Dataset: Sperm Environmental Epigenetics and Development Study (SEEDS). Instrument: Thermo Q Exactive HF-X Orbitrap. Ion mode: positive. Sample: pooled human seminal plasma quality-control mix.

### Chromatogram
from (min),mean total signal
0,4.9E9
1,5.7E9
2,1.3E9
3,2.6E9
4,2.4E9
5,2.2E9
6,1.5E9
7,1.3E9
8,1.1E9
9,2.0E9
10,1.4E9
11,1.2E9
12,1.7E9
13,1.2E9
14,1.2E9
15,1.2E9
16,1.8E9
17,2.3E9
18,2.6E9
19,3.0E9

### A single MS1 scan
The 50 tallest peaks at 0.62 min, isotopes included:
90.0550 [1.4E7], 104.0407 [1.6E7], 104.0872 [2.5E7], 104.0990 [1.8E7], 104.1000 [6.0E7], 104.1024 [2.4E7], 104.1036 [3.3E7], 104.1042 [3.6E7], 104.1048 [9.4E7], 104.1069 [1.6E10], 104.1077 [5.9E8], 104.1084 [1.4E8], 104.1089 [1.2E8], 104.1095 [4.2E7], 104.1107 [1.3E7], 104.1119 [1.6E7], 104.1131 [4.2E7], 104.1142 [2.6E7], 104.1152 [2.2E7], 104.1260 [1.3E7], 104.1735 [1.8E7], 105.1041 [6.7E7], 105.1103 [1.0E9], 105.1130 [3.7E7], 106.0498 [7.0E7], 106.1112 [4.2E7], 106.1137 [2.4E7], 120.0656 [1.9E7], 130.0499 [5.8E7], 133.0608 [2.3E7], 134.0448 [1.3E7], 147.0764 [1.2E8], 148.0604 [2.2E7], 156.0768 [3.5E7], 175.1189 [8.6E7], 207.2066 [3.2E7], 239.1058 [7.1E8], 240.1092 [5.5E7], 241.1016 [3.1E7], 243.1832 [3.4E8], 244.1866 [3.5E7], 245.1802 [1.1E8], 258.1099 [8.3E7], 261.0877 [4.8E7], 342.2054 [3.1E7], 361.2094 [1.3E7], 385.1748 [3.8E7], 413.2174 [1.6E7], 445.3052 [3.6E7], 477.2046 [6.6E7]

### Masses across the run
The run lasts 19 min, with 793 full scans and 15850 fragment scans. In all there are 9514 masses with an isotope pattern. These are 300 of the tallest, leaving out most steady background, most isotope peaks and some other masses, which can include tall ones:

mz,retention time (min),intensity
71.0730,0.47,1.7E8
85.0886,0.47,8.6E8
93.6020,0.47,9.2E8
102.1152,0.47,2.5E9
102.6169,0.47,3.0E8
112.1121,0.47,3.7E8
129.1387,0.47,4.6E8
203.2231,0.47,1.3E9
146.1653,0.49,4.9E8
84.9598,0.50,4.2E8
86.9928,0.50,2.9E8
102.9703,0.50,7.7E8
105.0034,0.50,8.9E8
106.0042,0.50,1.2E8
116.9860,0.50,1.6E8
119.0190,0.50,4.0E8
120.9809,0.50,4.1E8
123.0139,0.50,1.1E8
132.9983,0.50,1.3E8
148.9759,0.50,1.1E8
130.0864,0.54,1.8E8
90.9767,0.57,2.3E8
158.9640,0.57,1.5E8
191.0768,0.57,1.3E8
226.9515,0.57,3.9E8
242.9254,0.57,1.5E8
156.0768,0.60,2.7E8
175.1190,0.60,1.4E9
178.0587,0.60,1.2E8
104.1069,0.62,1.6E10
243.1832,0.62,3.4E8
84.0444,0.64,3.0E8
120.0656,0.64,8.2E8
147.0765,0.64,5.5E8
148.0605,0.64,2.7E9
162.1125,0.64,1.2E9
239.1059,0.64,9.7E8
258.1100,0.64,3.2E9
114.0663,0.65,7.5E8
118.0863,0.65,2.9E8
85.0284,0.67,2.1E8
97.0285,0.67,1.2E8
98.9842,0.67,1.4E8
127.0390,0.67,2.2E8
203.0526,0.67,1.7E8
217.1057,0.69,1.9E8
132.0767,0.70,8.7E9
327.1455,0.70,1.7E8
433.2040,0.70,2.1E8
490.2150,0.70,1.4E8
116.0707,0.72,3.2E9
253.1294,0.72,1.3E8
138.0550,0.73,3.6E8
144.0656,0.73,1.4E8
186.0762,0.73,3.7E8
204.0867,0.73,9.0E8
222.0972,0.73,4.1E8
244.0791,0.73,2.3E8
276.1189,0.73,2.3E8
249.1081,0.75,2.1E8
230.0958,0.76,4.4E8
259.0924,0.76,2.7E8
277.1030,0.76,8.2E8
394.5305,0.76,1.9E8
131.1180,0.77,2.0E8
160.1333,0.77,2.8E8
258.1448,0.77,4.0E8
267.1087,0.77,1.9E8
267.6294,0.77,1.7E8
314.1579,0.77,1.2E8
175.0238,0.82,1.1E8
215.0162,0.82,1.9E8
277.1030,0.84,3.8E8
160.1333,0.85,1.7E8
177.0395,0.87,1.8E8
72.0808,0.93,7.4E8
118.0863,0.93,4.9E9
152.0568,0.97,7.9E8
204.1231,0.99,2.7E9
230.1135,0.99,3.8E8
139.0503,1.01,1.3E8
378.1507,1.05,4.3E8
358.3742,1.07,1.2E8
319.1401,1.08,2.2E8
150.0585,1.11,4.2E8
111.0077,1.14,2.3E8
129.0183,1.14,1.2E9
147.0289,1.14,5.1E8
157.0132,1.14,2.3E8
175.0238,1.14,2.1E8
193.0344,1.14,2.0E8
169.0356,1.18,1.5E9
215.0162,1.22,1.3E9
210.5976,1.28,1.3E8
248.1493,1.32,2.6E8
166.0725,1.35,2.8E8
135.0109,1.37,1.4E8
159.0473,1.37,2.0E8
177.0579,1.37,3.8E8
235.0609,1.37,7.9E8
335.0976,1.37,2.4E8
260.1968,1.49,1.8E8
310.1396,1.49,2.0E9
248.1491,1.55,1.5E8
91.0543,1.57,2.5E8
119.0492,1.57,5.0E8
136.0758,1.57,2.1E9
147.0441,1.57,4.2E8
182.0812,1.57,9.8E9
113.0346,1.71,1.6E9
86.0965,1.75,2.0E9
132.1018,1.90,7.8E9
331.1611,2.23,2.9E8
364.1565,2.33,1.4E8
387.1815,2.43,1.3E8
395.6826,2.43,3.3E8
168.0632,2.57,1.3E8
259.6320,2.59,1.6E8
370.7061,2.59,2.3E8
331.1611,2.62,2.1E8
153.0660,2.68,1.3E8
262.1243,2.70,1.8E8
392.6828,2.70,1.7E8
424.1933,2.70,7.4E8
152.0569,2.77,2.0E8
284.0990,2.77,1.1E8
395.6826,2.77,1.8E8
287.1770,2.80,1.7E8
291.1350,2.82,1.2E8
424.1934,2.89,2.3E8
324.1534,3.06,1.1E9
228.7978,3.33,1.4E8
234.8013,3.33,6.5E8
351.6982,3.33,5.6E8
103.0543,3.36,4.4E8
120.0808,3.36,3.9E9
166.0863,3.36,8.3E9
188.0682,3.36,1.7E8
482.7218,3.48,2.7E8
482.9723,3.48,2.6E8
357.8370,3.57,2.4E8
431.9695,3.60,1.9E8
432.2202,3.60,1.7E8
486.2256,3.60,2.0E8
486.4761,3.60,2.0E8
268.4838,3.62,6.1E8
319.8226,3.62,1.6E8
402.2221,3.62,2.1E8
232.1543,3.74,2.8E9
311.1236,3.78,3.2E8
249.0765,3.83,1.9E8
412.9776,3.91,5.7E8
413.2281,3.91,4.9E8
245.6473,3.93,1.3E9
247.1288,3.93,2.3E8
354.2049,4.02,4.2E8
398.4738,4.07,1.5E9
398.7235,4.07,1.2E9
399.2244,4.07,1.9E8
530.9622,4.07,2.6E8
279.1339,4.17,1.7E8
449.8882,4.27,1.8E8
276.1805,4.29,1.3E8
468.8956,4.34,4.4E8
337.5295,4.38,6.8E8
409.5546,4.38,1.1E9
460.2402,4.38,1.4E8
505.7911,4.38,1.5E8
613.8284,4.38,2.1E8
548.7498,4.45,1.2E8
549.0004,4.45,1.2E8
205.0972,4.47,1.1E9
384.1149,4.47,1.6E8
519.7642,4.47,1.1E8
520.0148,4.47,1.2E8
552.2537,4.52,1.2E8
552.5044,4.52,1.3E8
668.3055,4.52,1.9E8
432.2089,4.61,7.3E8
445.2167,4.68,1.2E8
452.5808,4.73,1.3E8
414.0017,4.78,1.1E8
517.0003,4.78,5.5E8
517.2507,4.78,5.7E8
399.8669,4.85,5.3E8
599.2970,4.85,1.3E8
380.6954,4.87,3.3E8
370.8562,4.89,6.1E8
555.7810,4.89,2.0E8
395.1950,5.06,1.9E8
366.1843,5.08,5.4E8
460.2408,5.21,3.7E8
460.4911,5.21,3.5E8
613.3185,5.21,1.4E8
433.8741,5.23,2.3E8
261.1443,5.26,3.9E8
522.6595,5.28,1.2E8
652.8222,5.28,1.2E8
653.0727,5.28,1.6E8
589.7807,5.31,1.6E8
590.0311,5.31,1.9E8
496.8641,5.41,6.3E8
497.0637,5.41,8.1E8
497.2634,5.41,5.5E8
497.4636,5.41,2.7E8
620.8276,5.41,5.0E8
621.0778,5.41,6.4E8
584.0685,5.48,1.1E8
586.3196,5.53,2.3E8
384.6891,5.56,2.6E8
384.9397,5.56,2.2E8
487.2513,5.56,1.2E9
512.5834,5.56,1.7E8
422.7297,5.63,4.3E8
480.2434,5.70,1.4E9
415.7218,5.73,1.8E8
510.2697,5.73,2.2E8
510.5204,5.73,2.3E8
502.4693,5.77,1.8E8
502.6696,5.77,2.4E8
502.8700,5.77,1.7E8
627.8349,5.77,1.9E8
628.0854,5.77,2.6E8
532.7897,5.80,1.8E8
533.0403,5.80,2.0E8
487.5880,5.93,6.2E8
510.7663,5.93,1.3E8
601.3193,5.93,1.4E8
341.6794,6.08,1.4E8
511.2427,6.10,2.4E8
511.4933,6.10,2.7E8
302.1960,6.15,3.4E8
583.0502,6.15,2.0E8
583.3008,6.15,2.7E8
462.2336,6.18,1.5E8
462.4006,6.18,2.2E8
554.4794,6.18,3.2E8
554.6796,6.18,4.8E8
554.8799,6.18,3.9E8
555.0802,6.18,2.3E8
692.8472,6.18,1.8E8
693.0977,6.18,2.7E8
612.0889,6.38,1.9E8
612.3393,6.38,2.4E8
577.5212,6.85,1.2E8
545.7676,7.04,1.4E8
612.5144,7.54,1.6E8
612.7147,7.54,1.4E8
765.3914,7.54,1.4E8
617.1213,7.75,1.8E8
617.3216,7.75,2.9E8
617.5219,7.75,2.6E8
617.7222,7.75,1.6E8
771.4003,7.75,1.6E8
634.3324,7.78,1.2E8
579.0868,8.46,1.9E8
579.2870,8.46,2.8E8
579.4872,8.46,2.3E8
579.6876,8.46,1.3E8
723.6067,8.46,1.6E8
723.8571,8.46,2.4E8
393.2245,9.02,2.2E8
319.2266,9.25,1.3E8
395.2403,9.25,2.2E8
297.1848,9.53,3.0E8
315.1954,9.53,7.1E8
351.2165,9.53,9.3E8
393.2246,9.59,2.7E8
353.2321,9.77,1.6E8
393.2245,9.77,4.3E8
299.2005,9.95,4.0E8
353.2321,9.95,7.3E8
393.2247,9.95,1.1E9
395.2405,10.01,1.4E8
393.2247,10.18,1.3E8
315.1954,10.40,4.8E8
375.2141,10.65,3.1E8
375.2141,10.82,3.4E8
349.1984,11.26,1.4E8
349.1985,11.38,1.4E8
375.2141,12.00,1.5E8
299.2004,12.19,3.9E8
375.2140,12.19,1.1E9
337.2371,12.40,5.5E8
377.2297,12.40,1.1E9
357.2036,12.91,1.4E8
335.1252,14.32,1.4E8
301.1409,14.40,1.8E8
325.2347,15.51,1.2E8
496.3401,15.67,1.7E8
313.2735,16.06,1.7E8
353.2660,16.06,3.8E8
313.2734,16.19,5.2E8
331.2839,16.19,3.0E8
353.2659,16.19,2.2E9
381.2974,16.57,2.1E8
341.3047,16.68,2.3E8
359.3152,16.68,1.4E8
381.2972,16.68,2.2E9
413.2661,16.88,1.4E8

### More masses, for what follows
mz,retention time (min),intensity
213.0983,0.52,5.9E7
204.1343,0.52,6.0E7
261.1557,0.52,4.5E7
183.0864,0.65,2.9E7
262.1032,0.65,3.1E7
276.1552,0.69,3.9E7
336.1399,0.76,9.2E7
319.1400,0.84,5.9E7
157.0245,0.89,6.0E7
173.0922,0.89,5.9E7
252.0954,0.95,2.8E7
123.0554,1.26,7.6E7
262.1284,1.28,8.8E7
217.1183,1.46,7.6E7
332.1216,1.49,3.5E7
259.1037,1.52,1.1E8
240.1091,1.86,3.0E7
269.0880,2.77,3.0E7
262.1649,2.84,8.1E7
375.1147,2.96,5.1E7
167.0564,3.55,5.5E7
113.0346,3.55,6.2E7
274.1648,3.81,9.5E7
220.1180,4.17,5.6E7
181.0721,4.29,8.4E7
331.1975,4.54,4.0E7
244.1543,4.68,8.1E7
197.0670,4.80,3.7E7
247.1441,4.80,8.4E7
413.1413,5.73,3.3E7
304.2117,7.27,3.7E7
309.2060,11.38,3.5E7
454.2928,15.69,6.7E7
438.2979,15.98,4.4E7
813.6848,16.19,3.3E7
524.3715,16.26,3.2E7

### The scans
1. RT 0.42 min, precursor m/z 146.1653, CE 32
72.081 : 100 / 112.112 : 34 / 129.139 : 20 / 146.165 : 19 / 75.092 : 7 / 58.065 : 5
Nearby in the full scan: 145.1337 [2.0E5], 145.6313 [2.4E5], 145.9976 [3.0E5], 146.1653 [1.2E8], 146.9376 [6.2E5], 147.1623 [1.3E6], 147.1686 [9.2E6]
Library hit: spermidine; C7H19N3; [M+H]+; C(CN)CNCCCCN.
Peak assignments: 146.165: precursor; 129.139: C7H17N2+; 75.092: C3H11N2+; 72.081: C4H10N+ (*CCCCN); 58.065: C3H8N+

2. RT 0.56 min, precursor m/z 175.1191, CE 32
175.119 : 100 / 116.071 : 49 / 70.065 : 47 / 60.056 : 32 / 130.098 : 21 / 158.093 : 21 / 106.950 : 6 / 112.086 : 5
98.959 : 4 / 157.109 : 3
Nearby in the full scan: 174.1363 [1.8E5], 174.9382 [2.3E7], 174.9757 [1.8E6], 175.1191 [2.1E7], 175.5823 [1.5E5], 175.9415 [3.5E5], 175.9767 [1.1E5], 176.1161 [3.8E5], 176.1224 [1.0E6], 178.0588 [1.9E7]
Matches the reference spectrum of Arginine. Formula C6H14N4O2, ion [M+H]+, structure NC(CCCNC(=N)N)C(=O)O. (Carboxylic acids and derivatives).
Peak assignments: 175.119: precursor; 158.093: C6H12N3O2+; 157.109: C6H13N4O+; 130.098: C5H12N3O+; 116.071: C5H10NO2+ (*CCCC(N)C(=O)O); 112.086: C5H10N3+; 70.065: C4H8N+

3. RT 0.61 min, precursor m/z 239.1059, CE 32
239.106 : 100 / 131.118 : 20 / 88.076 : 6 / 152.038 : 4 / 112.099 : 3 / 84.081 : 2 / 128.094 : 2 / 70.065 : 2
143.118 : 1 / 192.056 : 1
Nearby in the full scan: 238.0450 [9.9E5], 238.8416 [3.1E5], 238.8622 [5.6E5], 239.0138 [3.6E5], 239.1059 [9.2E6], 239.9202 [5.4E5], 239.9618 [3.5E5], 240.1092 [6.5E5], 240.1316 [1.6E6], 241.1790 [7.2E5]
[M+H]+ of 4-(2-Hydroxyethyl)-1-piperazineethanesulfonic acid (C8H18N2O4S); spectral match. O=S(=O)([O-])CCN1CC[NH+](CCO)CC1.
Peak assignments: 239.106: precursor; 152.038: C4H10NO3S+; 143.118: C7H15N2O+; 131.118: C6H15N2O+; 88.076: C4H10NO+; 84.081: C5H10N+; 70.065: C4H8N+

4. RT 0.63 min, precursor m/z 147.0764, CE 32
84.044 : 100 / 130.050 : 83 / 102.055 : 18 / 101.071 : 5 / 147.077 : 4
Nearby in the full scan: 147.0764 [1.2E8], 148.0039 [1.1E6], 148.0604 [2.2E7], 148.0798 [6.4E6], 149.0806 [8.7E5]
Putatively Glutamine (C5H10N2O3, [M+H]+): N=C(O)CCC(N)C(=O)O. (Organic acids and derivatives / Carboxylic acids and derivatives).
Peak assignments: 147.077: precursor; 130.050: C5H8NO3+; 102.055: C4H8NO2+; 101.071: C4H9N2O+; 84.044: C4H6NO+

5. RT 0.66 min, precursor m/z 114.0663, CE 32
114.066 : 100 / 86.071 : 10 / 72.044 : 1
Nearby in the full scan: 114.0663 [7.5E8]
Tentatively Creatinine, CN1CC(=O)NC1=N (C4H7N3O, [M+H]+). Confidence 0.59.
Ranked candidates for C4H7N3O [M+H]+: Creatinine, CN1CC(=O)NC1=N (59%); other (41%)
Peak assignments: 114.066: precursor; 86.071: C3H8N3+; 72.044: C3H6NO+

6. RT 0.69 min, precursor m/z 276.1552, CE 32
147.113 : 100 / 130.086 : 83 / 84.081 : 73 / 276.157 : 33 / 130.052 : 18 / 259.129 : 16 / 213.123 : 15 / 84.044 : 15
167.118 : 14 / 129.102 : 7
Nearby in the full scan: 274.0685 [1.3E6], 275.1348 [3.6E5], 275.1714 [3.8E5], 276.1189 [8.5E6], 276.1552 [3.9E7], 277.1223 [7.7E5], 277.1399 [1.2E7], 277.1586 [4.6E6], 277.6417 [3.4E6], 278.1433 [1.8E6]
[M+H]+ of C11H21N3O5; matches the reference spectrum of NC(CCCCNC(=O)CCC(N)C(=O)O)C(=O)O.
Peak assignments: 276.157: precursor; 259.129: C11H19N2O5+; 213.123: C10H17N2O3+; 167.118: C9H15N2O+; 147.113: C6H15N2O2+ (*NCCCCC(N)C(=O)O); 130.086: C6H12NO2+ (*CCCCC(N)C(=O)O); 130.052: C8H6N2+•; 129.102: C6H13N2O+; 84.081: C5H10N+; 84.044: C4H6NO+

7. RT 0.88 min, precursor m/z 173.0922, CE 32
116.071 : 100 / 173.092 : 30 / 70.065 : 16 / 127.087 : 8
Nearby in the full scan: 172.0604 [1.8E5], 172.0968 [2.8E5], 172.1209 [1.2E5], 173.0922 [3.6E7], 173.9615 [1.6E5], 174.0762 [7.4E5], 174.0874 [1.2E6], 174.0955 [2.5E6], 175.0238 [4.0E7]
[M+H]+ of C7H12N2O3: Glycyl-L-proline, NCC(=O)N1CCCC1C(=O)O, or an isomer much like it. Confidence 0.90.
Peak assignments: 173.092: precursor; 127.087: C6H11N2O+; 116.071: C5H10NO2+; 70.065: C4H8N+

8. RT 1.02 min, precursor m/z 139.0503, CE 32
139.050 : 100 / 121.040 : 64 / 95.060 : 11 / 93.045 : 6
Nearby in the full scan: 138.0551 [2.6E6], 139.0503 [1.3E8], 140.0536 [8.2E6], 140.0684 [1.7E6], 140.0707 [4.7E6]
Urocanic acid, C6H6N2O2, [M+H]+, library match (level 2). SMILES O=C(O)C=Cc1cnc[nH]1. Class: Azoles.
Peak assignments: 139.050: precursor; 121.040: C6H5N2O+; 95.060: C5H7N2+; 93.045: C5H5N2+

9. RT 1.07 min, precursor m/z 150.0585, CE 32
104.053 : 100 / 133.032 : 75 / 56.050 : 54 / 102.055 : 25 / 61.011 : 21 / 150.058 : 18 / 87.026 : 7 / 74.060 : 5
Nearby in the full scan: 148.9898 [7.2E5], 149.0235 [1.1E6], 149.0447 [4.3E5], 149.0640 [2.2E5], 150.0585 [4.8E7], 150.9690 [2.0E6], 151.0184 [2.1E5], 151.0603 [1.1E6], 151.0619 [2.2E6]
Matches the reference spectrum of Methionine. Formula C5H11NO2S, ion [M+H]+, structure CSCCC(N)C(=O)O.
Peak assignments: 150.058: precursor; 133.032: C5H9O2S+; 104.053: C4H10NS+; 102.055: C4H8NO2+; 87.026: C4H7S+; 74.060: C3H8NO+; 61.011: C2H5S+; 56.050: C3H6N+

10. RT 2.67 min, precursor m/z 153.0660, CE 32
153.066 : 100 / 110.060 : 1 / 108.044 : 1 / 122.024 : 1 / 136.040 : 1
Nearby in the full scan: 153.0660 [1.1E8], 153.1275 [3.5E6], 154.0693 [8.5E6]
C7H8N2O2, seen as [M+H]+; assigned to N1-Methyl-2-pyridone-5-carboxamide, Cn1cc(C(N)=O)ccc1=O. Confidence 0.90. Likely class: Pyridines and derivatives.
Ranked candidates for C7H8N2O2 [M+H]+: N1-Methyl-2-pyridone-5-carboxamide, Cn1cc(C(N)=O)ccc1=O (90%); other (10%)
Peak assignments: 153.066: precursor; 136.040: C7H6NO2+; 122.024: C6H4NO2+; 110.060: C6H8NO+; 108.044: C6H6NO+

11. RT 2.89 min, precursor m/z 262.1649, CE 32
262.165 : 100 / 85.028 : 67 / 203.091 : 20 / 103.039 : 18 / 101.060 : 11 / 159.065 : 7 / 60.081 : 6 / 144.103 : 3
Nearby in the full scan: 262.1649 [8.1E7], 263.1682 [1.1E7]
Level 3: CAR 5:0;O | C12H23NO5 | [M+H]+.
Peak assignments: 262.165: precursor; 203.091: C9H15O5+; 159.065: C7H11O4+; 144.103: C7H14NO2+; 103.039: C4H7O3+; 101.060: C5H9O2+; 85.028: C4H5O2+; 60.081: C3H10N+

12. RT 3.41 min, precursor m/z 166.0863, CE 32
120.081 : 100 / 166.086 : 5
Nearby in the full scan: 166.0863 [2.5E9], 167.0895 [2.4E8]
Phenylalanine, C9H11NO2, [M+H]+, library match (level 2). SMILES NC(Cc1ccccc1)C(=O)O. Class: Organic acids and derivatives / Carboxylic acids and derivatives.
Peak assignments: 166.086: precursor; 120.081: C8H10N+

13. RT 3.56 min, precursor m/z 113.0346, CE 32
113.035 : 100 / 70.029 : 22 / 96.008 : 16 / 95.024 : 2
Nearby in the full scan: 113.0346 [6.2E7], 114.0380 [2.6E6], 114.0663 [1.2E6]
[M+H]+ of C4H4N2O2; probably Uracil, O=c1cc[nH]c(=O)[nH]1 or a near isomer. Confidence 0.80.
Ranked candidates for C4H4N2O2 [M+H]+: Uracil, O=c1cc[nH]c(=O)[nH]1 (20%); other (80%)
Peak assignments: 113.035: precursor; 96.008: C4H2NO2+; 95.024: C4H3N2O+; 70.029: C3H4NO+

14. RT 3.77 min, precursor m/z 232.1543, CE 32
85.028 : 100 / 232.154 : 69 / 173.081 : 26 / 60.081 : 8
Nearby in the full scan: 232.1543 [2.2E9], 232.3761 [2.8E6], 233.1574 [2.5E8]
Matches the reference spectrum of CAR 4:0: C11H22NO4, ion [M]+.
Peak assignments: 232.154: precursor; 173.081: C8H13O4+; 85.028: C4H5O2+; 60.081: C3H10N+

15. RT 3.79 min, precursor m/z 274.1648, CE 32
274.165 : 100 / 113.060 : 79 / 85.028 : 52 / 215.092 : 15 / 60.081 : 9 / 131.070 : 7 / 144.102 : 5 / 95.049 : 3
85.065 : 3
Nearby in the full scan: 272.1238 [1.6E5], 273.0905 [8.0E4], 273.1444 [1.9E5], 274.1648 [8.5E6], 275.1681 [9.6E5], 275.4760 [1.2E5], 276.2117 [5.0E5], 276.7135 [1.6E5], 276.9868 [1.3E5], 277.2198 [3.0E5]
Fragments are those of a acylcarnitine. Mass fits CAR 6:1;O, C13H23NO5, as [M+H]+.
Peak assignments: 274.165: precursor; 215.092: C10H15O5+; 144.102: C7H14NO2+; 131.070: C6H11O3+; 113.060: C6H9O2+; 95.049: C6H7O+; 85.065: C5H9O+; 85.028: C4H5O2+; 60.081: C3H10N+

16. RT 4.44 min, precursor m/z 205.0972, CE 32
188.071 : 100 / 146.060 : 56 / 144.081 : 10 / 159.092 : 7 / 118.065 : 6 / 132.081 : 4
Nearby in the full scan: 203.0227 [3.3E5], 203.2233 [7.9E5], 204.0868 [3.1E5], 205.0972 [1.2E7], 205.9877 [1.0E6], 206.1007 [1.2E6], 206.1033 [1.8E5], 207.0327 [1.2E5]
Tryptophan, C11H12N2O2, [M+H]+, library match (level 2). SMILES NC(Cc1c[nH]c2ccccc12)C(=O)O Alternative with the same formula: O=C(O)CNCc1c[nH]c2ccccc12. Class: Indoles and derivatives.
Peak assignments: 188.071: C11H10NO2+; 159.092: C10H11N2+; 146.060: C9H8NO+; 144.081: C10H10N+; 132.081: C9H10N+; 118.065: C8H8N+

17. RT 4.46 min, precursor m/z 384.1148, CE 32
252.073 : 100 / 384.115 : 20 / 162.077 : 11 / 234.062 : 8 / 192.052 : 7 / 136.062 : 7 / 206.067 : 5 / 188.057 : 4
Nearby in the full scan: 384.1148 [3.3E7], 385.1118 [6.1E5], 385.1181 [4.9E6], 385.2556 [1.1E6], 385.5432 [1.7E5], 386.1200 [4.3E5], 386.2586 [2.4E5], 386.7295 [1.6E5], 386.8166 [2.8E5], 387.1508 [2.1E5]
[M+H]+ of S-N6-succinyladenosine (C14H17N5O8); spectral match. c12ncnc(NC(CC(=O)O)C(=O)O)c1ncn2C1OC(CO)C(O)C1O. Belongs to Nucleosides, nucleotides, and analogues / Purine nucleosides.
Peak assignments: 384.115: precursor; 252.073: C9H10N5O4+ (*n1cnc2c(NC(CC(=O)O)C(=O)O)ncnc21); 234.062: C9H8N5O3+; 206.067: C8H8N5O2+; 192.052: C7H6N5O2+; 188.057: C8H6N5O+; 162.077: C7H8N5+; 136.062: C5H6N5+ protonated adenine

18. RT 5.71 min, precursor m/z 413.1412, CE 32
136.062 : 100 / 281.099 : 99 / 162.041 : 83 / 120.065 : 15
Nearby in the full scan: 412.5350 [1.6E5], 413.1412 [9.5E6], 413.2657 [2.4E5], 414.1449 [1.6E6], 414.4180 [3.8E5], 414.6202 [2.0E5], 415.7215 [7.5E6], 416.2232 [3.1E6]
N6-Threonylcarbamoyladenosine, C15H20N6O8, [M+H]+, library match (level 2). SMILES OC(C)C(NC(=O)Nc1ncnc2c1ncn2C1OC(CO)C(O)C1O)C(=O)O.
Peak assignments: 281.099: C10H13N6O4+ (*n1cnc2c(NC(=O)NC(C(=O)O)C(C)O)ncnc21); 162.041: C6H4N5O+; 136.062: C5H6N5+ protonated adenine; 120.065: C4H10NO3+ (*NC(C(=O)O)C(C)O)

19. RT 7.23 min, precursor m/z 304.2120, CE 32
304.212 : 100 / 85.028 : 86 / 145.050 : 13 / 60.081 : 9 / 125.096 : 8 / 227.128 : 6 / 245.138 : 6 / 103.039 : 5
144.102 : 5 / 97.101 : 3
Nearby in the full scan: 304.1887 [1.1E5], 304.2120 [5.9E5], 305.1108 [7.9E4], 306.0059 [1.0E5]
CAR 8:0;O, C15H29NO5, [M+H]+; acylcarnitine by its class-specific fragments. The places of the oxygens and of any double bond are not determined.
Peak assignments: 304.212: precursor; 245.138: C12H21O5+; 227.128: C12H19O4+; 145.050: C6H9O4+; 144.102: C7H14NO2+; 125.096: C8H13O+; 103.039: C4H7O3+; 97.101: C7H13+; 85.028: C4H5O2+; 60.081: C3H10N+

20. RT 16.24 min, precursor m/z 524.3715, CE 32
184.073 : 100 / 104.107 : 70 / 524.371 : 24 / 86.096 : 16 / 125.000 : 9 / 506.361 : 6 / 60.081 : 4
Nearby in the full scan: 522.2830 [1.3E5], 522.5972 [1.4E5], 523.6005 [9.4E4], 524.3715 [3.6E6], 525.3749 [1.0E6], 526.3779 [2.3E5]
LPC 18:0, C26H54NO7P, [M+H]+; lysophosphatidylcholine by its class-specific fragments.
Peak assignments: 524.371: precursor; 506.361: C26H53NO6P+; 184.073: C5H15NO4P+; 125.000: C2H6O4P+; 104.107: C5H14NO+; 86.096: C5H12N+; 60.081: C3H10N+

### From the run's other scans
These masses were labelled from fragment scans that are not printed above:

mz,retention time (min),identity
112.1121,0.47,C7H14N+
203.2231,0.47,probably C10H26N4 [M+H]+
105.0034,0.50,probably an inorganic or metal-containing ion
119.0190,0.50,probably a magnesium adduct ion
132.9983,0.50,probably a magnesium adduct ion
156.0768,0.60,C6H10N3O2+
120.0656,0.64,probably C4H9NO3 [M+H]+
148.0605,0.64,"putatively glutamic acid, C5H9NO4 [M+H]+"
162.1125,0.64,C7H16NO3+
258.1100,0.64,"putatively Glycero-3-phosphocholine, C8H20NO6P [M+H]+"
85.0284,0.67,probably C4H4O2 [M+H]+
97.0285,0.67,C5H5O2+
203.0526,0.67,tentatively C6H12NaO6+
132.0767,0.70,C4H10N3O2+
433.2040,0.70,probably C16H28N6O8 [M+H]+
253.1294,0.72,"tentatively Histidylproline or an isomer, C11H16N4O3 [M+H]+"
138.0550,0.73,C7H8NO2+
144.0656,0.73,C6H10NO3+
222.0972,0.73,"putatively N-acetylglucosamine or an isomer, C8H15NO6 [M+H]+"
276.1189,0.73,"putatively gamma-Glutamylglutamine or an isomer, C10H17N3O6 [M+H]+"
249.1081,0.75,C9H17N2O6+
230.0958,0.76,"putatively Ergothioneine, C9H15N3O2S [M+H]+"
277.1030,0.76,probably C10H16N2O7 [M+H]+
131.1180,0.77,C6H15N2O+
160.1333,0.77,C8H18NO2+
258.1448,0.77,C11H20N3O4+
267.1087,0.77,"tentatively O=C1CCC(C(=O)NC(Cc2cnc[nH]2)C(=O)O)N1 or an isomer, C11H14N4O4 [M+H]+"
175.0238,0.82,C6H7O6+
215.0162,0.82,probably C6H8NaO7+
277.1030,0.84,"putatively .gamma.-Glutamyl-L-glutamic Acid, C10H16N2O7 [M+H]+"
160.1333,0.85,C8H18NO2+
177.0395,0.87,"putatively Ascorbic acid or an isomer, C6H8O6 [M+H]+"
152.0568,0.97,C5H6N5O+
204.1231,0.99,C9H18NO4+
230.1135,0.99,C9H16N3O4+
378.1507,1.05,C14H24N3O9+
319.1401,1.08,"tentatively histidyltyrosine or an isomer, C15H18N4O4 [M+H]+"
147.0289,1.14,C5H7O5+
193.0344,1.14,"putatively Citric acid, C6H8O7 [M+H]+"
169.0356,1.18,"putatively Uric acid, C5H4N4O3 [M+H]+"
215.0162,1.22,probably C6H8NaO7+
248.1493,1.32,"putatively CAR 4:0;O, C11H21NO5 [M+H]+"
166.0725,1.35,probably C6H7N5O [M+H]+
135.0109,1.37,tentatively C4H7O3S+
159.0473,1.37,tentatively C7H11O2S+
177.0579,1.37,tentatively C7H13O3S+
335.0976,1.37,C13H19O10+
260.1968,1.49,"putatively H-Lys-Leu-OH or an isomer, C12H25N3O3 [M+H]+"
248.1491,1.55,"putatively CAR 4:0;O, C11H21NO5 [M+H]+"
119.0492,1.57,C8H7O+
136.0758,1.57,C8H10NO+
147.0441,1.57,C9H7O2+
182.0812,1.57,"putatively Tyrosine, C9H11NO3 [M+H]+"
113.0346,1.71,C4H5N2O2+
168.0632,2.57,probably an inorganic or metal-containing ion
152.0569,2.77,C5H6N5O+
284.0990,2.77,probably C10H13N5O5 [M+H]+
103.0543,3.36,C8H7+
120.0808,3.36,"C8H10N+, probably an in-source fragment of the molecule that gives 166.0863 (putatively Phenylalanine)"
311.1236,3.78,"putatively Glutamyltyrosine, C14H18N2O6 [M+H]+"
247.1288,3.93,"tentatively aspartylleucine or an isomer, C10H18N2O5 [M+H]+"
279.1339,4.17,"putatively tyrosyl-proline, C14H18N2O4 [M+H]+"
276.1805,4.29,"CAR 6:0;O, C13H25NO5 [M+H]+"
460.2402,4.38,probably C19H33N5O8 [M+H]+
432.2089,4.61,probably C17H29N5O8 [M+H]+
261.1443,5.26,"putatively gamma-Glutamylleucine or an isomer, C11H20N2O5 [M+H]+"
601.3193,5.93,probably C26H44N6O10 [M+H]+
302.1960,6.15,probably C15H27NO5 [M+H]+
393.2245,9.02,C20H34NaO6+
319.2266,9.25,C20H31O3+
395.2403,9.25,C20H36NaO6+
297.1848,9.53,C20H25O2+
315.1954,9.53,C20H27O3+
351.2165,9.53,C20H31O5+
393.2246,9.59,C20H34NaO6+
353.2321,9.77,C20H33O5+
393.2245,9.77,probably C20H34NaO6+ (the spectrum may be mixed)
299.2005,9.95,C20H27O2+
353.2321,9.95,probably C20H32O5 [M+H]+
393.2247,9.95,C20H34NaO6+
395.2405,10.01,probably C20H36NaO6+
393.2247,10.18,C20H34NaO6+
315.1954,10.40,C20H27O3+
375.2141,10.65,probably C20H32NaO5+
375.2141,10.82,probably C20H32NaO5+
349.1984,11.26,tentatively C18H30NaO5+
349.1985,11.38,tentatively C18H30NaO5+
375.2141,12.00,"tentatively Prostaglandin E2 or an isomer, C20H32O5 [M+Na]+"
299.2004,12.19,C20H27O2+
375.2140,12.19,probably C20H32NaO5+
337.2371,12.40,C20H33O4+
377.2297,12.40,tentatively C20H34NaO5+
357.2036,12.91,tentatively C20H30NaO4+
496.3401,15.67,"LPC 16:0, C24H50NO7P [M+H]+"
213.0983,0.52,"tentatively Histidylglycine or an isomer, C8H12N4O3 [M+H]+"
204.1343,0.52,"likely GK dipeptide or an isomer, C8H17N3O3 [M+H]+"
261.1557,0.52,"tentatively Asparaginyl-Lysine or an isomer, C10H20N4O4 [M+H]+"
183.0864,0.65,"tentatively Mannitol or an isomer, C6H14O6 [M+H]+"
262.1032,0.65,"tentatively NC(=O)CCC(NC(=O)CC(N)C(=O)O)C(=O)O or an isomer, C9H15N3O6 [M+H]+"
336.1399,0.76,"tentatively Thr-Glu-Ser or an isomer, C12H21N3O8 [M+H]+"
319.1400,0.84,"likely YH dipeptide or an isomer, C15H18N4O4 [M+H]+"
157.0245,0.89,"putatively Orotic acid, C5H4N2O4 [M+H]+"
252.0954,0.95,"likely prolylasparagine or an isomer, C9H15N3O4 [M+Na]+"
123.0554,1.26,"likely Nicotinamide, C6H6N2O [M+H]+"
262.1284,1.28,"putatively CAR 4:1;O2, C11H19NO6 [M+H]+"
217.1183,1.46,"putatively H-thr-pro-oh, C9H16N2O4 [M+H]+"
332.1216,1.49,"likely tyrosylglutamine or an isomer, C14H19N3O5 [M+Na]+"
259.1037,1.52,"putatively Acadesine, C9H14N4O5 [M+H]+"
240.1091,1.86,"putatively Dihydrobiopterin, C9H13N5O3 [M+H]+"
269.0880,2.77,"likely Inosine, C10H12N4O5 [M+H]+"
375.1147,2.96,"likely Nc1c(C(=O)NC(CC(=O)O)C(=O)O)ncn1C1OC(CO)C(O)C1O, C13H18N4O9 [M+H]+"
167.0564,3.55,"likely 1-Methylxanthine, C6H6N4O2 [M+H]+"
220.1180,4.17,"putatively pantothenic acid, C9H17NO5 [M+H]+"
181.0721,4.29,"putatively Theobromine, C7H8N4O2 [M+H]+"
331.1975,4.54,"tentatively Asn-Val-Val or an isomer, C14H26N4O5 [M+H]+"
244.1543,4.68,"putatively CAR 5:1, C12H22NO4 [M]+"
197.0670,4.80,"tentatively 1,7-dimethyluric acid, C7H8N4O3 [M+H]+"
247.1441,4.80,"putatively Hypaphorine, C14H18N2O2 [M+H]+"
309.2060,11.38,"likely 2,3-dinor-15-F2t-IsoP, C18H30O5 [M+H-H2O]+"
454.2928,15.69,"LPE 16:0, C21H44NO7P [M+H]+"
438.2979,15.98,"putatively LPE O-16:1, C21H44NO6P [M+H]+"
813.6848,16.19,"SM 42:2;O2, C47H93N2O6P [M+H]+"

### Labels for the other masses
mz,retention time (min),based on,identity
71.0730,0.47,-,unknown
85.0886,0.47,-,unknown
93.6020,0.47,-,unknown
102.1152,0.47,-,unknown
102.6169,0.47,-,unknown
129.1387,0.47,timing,probably [M+H-NH3]+ of the molecule that gives 146.1653 (putatively spermidine)
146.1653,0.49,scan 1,"putatively spermidine, C7H19N3 [M+H]+"
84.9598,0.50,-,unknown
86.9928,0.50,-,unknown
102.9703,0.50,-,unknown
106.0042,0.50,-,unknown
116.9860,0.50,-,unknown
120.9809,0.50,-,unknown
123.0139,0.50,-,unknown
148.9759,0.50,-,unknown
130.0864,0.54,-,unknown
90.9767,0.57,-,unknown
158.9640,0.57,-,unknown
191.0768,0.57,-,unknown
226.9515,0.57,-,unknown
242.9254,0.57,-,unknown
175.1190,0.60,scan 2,"putatively Arginine, C6H14N4O2 [M+H]+"
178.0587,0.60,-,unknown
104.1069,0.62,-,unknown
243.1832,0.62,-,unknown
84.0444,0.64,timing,probably an in-source fragment of the molecule that gives 147.0765 (putatively Glutamine)
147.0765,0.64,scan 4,"putatively Glutamine, C5H10N2O3 [M+H]+"
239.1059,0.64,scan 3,"putatively 4-(2-Hydroxyethyl)-1-piperazineethanesulfonic acid, C8H18N2O4S [M+H]+, usually a lab contaminant"
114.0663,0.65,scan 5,"tentatively Creatinine, C4H7N3O [M+H]+"
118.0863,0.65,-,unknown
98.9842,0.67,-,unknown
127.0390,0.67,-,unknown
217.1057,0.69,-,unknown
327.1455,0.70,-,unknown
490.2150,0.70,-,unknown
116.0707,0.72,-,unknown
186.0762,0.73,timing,probably [M+H-2H2O]+ of the molecule that gives 222.0972 (putatively N-acetylglucosamine or an isomer)
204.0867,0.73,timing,probably [M+H-H2O]+ of the molecule that gives 222.0972 (putatively N-acetylglucosamine or an isomer)
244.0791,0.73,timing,probably [M+Na]+ of the molecule that gives 222.0972 (putatively N-acetylglucosamine or an isomer)
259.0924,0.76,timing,probably [M+H-H2O]+ of the molecule that gives 277.1030 (C10H16N2O7)
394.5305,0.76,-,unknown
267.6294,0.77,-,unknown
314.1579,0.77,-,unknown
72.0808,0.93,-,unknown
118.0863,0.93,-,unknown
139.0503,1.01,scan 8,"putatively Urocanic acid, C6H6N2O2 [M+H]+"
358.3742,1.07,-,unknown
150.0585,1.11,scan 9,"putatively Methionine, C5H11NO2S [M+H]+"
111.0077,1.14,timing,probably [M+H-2H2O]+ of the molecule that gives 147.0289 (C5H6O5)
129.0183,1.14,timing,probably [M+H-H2O]+ of the molecule that gives 147.0289 (C5H6O5)
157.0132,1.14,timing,probably [M+H-2H2O]+ of the molecule that gives 193.0344 (putatively Citric acid)
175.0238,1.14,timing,probably [M+H-H2O]+ of the molecule that gives 193.0344 (putatively Citric acid)
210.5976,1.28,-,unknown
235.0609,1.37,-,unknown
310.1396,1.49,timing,probably [M+H]+ of the molecule that gives 332.1216 (likely tyrosylglutamine or an isomer)
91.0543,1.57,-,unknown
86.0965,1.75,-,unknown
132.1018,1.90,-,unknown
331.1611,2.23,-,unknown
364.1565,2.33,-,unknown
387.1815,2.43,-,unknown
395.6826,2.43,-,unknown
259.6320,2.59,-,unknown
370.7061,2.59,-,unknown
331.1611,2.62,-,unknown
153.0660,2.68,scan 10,"N1-Methyl-2-pyridone-5-carboxamide, C7H8N2O2 [M+H]+"
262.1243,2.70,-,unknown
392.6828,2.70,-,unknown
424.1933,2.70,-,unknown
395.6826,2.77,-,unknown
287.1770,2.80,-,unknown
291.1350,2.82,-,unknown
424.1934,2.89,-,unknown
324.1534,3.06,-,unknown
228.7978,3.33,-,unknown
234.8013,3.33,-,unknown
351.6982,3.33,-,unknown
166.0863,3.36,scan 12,"putatively Phenylalanine, C9H11NO2 [M+H]+"
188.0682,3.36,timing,probably [M+Na]+ of the molecule that gives 166.0863 (putatively Phenylalanine)
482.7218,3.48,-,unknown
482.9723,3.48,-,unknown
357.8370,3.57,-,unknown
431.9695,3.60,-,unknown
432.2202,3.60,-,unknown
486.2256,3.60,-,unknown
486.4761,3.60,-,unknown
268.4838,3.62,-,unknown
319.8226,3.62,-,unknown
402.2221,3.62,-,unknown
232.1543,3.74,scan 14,"putatively CAR 4:0, C11H22NO4 [M]+"
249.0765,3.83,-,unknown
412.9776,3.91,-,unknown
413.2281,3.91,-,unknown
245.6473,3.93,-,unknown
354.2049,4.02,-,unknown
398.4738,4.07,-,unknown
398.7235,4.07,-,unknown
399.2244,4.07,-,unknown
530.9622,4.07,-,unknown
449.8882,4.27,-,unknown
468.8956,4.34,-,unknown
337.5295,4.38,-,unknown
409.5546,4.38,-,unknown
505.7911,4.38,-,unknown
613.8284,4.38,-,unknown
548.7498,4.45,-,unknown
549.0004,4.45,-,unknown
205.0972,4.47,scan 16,"putatively Tryptophan or an isomer, C11H12N2O2 [M+H]+"
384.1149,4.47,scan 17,"putatively S-N6-succinyladenosine, C14H17N5O8 [M+H]+"
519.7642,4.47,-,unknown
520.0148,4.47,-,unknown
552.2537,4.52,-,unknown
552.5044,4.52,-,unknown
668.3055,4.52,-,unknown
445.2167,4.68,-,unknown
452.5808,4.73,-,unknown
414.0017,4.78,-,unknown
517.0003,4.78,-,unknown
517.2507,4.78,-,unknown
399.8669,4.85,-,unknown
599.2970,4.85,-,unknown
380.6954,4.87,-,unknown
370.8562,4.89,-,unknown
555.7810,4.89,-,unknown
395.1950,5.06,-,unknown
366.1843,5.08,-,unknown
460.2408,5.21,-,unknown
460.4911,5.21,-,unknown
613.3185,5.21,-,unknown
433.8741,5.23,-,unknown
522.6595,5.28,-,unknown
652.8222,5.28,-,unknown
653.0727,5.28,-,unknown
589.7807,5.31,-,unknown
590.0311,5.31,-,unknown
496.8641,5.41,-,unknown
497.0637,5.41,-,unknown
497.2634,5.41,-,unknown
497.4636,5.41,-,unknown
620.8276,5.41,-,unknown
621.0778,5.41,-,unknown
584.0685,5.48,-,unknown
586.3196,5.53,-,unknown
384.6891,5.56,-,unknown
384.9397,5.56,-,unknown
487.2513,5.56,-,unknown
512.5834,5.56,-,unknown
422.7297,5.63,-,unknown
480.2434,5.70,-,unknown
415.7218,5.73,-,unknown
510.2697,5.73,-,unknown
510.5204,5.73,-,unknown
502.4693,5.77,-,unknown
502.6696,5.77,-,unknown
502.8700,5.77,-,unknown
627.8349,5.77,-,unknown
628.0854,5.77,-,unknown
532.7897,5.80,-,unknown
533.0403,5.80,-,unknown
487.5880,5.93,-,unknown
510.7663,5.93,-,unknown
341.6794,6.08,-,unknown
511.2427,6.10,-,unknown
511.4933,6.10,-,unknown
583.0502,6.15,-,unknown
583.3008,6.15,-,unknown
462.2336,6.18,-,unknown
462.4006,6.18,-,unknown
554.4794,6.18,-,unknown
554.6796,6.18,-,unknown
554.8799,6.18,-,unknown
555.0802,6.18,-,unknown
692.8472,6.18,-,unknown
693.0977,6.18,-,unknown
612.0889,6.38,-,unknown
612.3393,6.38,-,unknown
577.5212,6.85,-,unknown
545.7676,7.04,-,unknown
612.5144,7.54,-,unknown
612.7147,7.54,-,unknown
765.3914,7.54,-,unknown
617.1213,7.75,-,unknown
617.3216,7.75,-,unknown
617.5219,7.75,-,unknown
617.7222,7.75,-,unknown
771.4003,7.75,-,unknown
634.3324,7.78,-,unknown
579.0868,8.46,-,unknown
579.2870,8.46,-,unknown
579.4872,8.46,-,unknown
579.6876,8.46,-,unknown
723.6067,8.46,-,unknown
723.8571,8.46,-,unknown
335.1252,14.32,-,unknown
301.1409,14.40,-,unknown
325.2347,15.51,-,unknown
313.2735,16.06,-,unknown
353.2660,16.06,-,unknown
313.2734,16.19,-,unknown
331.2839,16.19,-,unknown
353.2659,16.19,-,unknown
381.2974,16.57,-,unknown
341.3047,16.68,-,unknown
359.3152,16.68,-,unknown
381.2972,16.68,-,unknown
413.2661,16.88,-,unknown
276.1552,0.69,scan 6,"putatively NC(CCCCNC(=O)CCC(N)C(=O)O)C(=O)O, C11H21N3O5 [M+H]+"
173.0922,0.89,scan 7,"Glycyl-L-proline or an isomer, C7H12N2O3 [M+H]+"
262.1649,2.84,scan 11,"CAR 5:0;O, C12H23NO5 [M+H]+"
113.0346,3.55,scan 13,"likely Uracil or an isomer, C4H4N2O2 [M+H]+"
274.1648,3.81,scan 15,"CAR 6:1;O, C13H23NO5 [M+H]+"
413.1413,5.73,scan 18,"putatively N6-Threonylcarbamoyladenosine, C15H20N6O8 [M+H]+"
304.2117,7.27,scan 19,"CAR 8:0;O, C15H29NO5 [M+H]+"
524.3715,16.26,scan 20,"LPC 18:0, C26H54NO7P [M+H]+"

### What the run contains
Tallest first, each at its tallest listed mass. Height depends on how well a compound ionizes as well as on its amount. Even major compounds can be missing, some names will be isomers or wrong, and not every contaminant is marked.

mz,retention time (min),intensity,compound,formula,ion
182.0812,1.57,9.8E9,putatively Tyrosine,C9H11NO3,[M+H]+
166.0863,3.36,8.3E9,putatively Phenylalanine,C9H11NO2,[M+H]+
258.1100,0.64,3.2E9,putatively Glycero-3-phosphocholine,C8H20NO6P,[M+H]+
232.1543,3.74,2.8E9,putatively CAR 4:0,C11H22NO4,[M]+
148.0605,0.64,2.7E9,putatively glutamic acid,C5H9NO4,[M+H]+
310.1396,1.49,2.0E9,likely tyrosylglutamine or an isomer,C14H19N3O5,probably [M+H]+
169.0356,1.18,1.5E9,putatively Uric acid,C5H4N4O3,[M+H]+
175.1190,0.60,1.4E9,putatively Arginine,C6H14N4O2,[M+H]+
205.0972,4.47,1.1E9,putatively Tryptophan or an isomer,C11H12N2O2,[M+H]+
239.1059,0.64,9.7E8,"putatively 4-(2-Hydroxyethyl)-1-piperazineethanesulfonic acid, usually a lab contaminant",C8H18N2O4S,[M+H]+
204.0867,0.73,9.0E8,putatively N-acetylglucosamine or an isomer,C8H15NO6,probably [M+H-H2O]+
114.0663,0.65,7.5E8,tentatively Creatinine,C4H7N3O,[M+H]+
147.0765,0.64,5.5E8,putatively Glutamine,C5H10N2O3,[M+H]+
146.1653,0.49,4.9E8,putatively spermidine,C7H19N3,[M+H]+
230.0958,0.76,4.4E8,putatively Ergothioneine,C9H15N3O2S,[M+H]+
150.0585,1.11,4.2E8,putatively Methionine,C5H11NO2S,[M+H]+
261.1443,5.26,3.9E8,putatively gamma-Glutamylleucine or an isomer,C11H20N2O5,[M+H]+
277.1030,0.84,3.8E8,putatively .gamma.-Glutamyl-L-glutamic Acid,C10H16N2O7,[M+H]+
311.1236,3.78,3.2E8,putatively Glutamyltyrosine,C14H18N2O6,[M+H]+
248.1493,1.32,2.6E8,putatively CAR 4:0;O,C11H21NO5,[M+H]+
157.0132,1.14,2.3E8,putatively Citric acid,C6H8O7,probably [M+H-2H2O]+
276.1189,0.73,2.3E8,putatively gamma-Glutamylglutamine or an isomer,C10H17N3O6,[M+H]+
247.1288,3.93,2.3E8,tentatively aspartylleucine or an isomer,C10H18N2O5,[M+H]+
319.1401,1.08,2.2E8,tentatively histidyltyrosine or an isomer,C15H18N4O4,[M+H]+
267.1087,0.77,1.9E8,tentatively O=C1CCC(C(=O)NC(Cc2cnc[nH]2)C(=O)O)N1 or an isomer,C11H14N4O4,[M+H]+
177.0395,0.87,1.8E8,putatively Ascorbic acid or an isomer,C6H8O6,[M+H]+
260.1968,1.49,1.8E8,putatively H-Lys-Leu-OH or an isomer,C12H25N3O3,[M+H]+
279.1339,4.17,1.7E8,putatively tyrosyl-proline,C14H18N2O4,[M+H]+
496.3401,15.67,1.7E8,LPC 16:0,C24H50NO7P,[M+H]+
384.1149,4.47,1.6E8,putatively S-N6-succinyladenosine,C14H17N5O8,[M+H]+
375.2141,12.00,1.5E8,tentatively Prostaglandin E2 or an isomer,C20H32O5,[M+Na]+
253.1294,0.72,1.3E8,tentatively Histidylproline or an isomer,C11H16N4O3,[M+H]+
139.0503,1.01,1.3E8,putatively Urocanic acid,C6H6N2O2,[M+H]+
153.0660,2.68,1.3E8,N1-Methyl-2-pyridone-5-carboxamide,C7H8N2O2,[M+H]+
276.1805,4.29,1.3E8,CAR 6:0;O,C13H25NO5,[M+H]+
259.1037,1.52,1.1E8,putatively Acadesine,C9H14N4O5,[M+H]+
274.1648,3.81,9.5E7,CAR 6:1;O,C13H23NO5,[M+H]+
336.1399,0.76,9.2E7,tentatively Thr-Glu-Ser or an isomer,C12H21N3O8,[M+H]+
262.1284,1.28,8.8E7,putatively CAR 4:1;O2,C11H19NO6,[M+H]+
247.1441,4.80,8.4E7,putatively Hypaphorine,C14H18N2O2,[M+H]+
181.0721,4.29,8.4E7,putatively Theobromine,C7H8N4O2,[M+H]+
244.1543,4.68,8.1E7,putatively CAR 5:1,C12H22NO4,[M]+
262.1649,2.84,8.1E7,CAR 5:0;O,C12H23NO5,[M+H]+
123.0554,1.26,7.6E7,likely Nicotinamide,C6H6N2O,[M+H]+
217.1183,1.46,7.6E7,putatively H-thr-pro-oh,C9H16N2O4,[M+H]+
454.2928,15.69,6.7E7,LPE 16:0,C21H44NO7P,[M+H]+
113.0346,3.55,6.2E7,likely Uracil or an isomer,C4H4N2O2,[M+H]+
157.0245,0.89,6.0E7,putatively Orotic acid,C5H4N2O4,[M+H]+
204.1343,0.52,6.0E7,likely GK dipeptide or an isomer,C8H17N3O3,[M+H]+
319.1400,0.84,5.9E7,likely YH dipeptide or an isomer,C15H18N4O4,[M+H]+
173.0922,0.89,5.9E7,Glycyl-L-proline or an isomer,C7H12N2O3,[M+H]+
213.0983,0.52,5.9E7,tentatively Histidylglycine or an isomer,C8H12N4O3,[M+H]+
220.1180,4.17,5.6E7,putatively pantothenic acid,C9H17NO5,[M+H]+
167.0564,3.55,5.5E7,likely 1-Methylxanthine,C6H6N4O2,[M+H]+
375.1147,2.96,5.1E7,likely Nc1c(C(=O)NC(CC(=O)O)C(=O)O)ncn1C1OC(CO)C(O)C1O,C13H18N4O9,[M+H]+
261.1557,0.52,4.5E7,tentatively Asparaginyl-Lysine or an isomer,C10H20N4O4,[M+H]+
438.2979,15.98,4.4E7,putatively LPE O-16:1,C21H44NO6P,[M+H]+
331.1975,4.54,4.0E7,tentatively Asn-Val-Val or an isomer,C14H26N4O5,[M+H]+
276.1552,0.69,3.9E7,putatively NC(CCCCNC(=O)CCC(N)C(=O)O)C(=O)O,C11H21N3O5,[M+H]+
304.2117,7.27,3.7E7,CAR 8:0;O,C15H29NO5,[M+H]+
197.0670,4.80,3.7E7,"tentatively 1,7-dimethyluric acid",C7H8N4O3,[M+H]+
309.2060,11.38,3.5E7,"likely 2,3-dinor-15-F2t-IsoP",C18H30O5,[M+H-H2O]+
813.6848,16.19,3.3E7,SM 42:2;O2,C47H93N2O6P,[M+H]+
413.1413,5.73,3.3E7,putatively N6-Threonylcarbamoyladenosine,C15H20N6O8,[M+H]+
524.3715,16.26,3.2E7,LPC 18:0,C26H54NO7P,[M+H]+
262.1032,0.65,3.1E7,tentatively NC(=O)CCC(NC(=O)CC(N)C(=O)O)C(=O)O or an isomer,C9H15N3O6,[M+H]+
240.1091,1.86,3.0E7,putatively Dihydrobiopterin,C9H13N5O3,[M+H]+
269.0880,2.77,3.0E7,likely Inosine,C10H12N4O5,[M+H]+
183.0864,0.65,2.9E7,tentatively Mannitol or an isomer,C6H14O6,[M+H]+
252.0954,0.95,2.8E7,likely prolylasparagine or an isomer,C9H15N3O4,[M+Na]+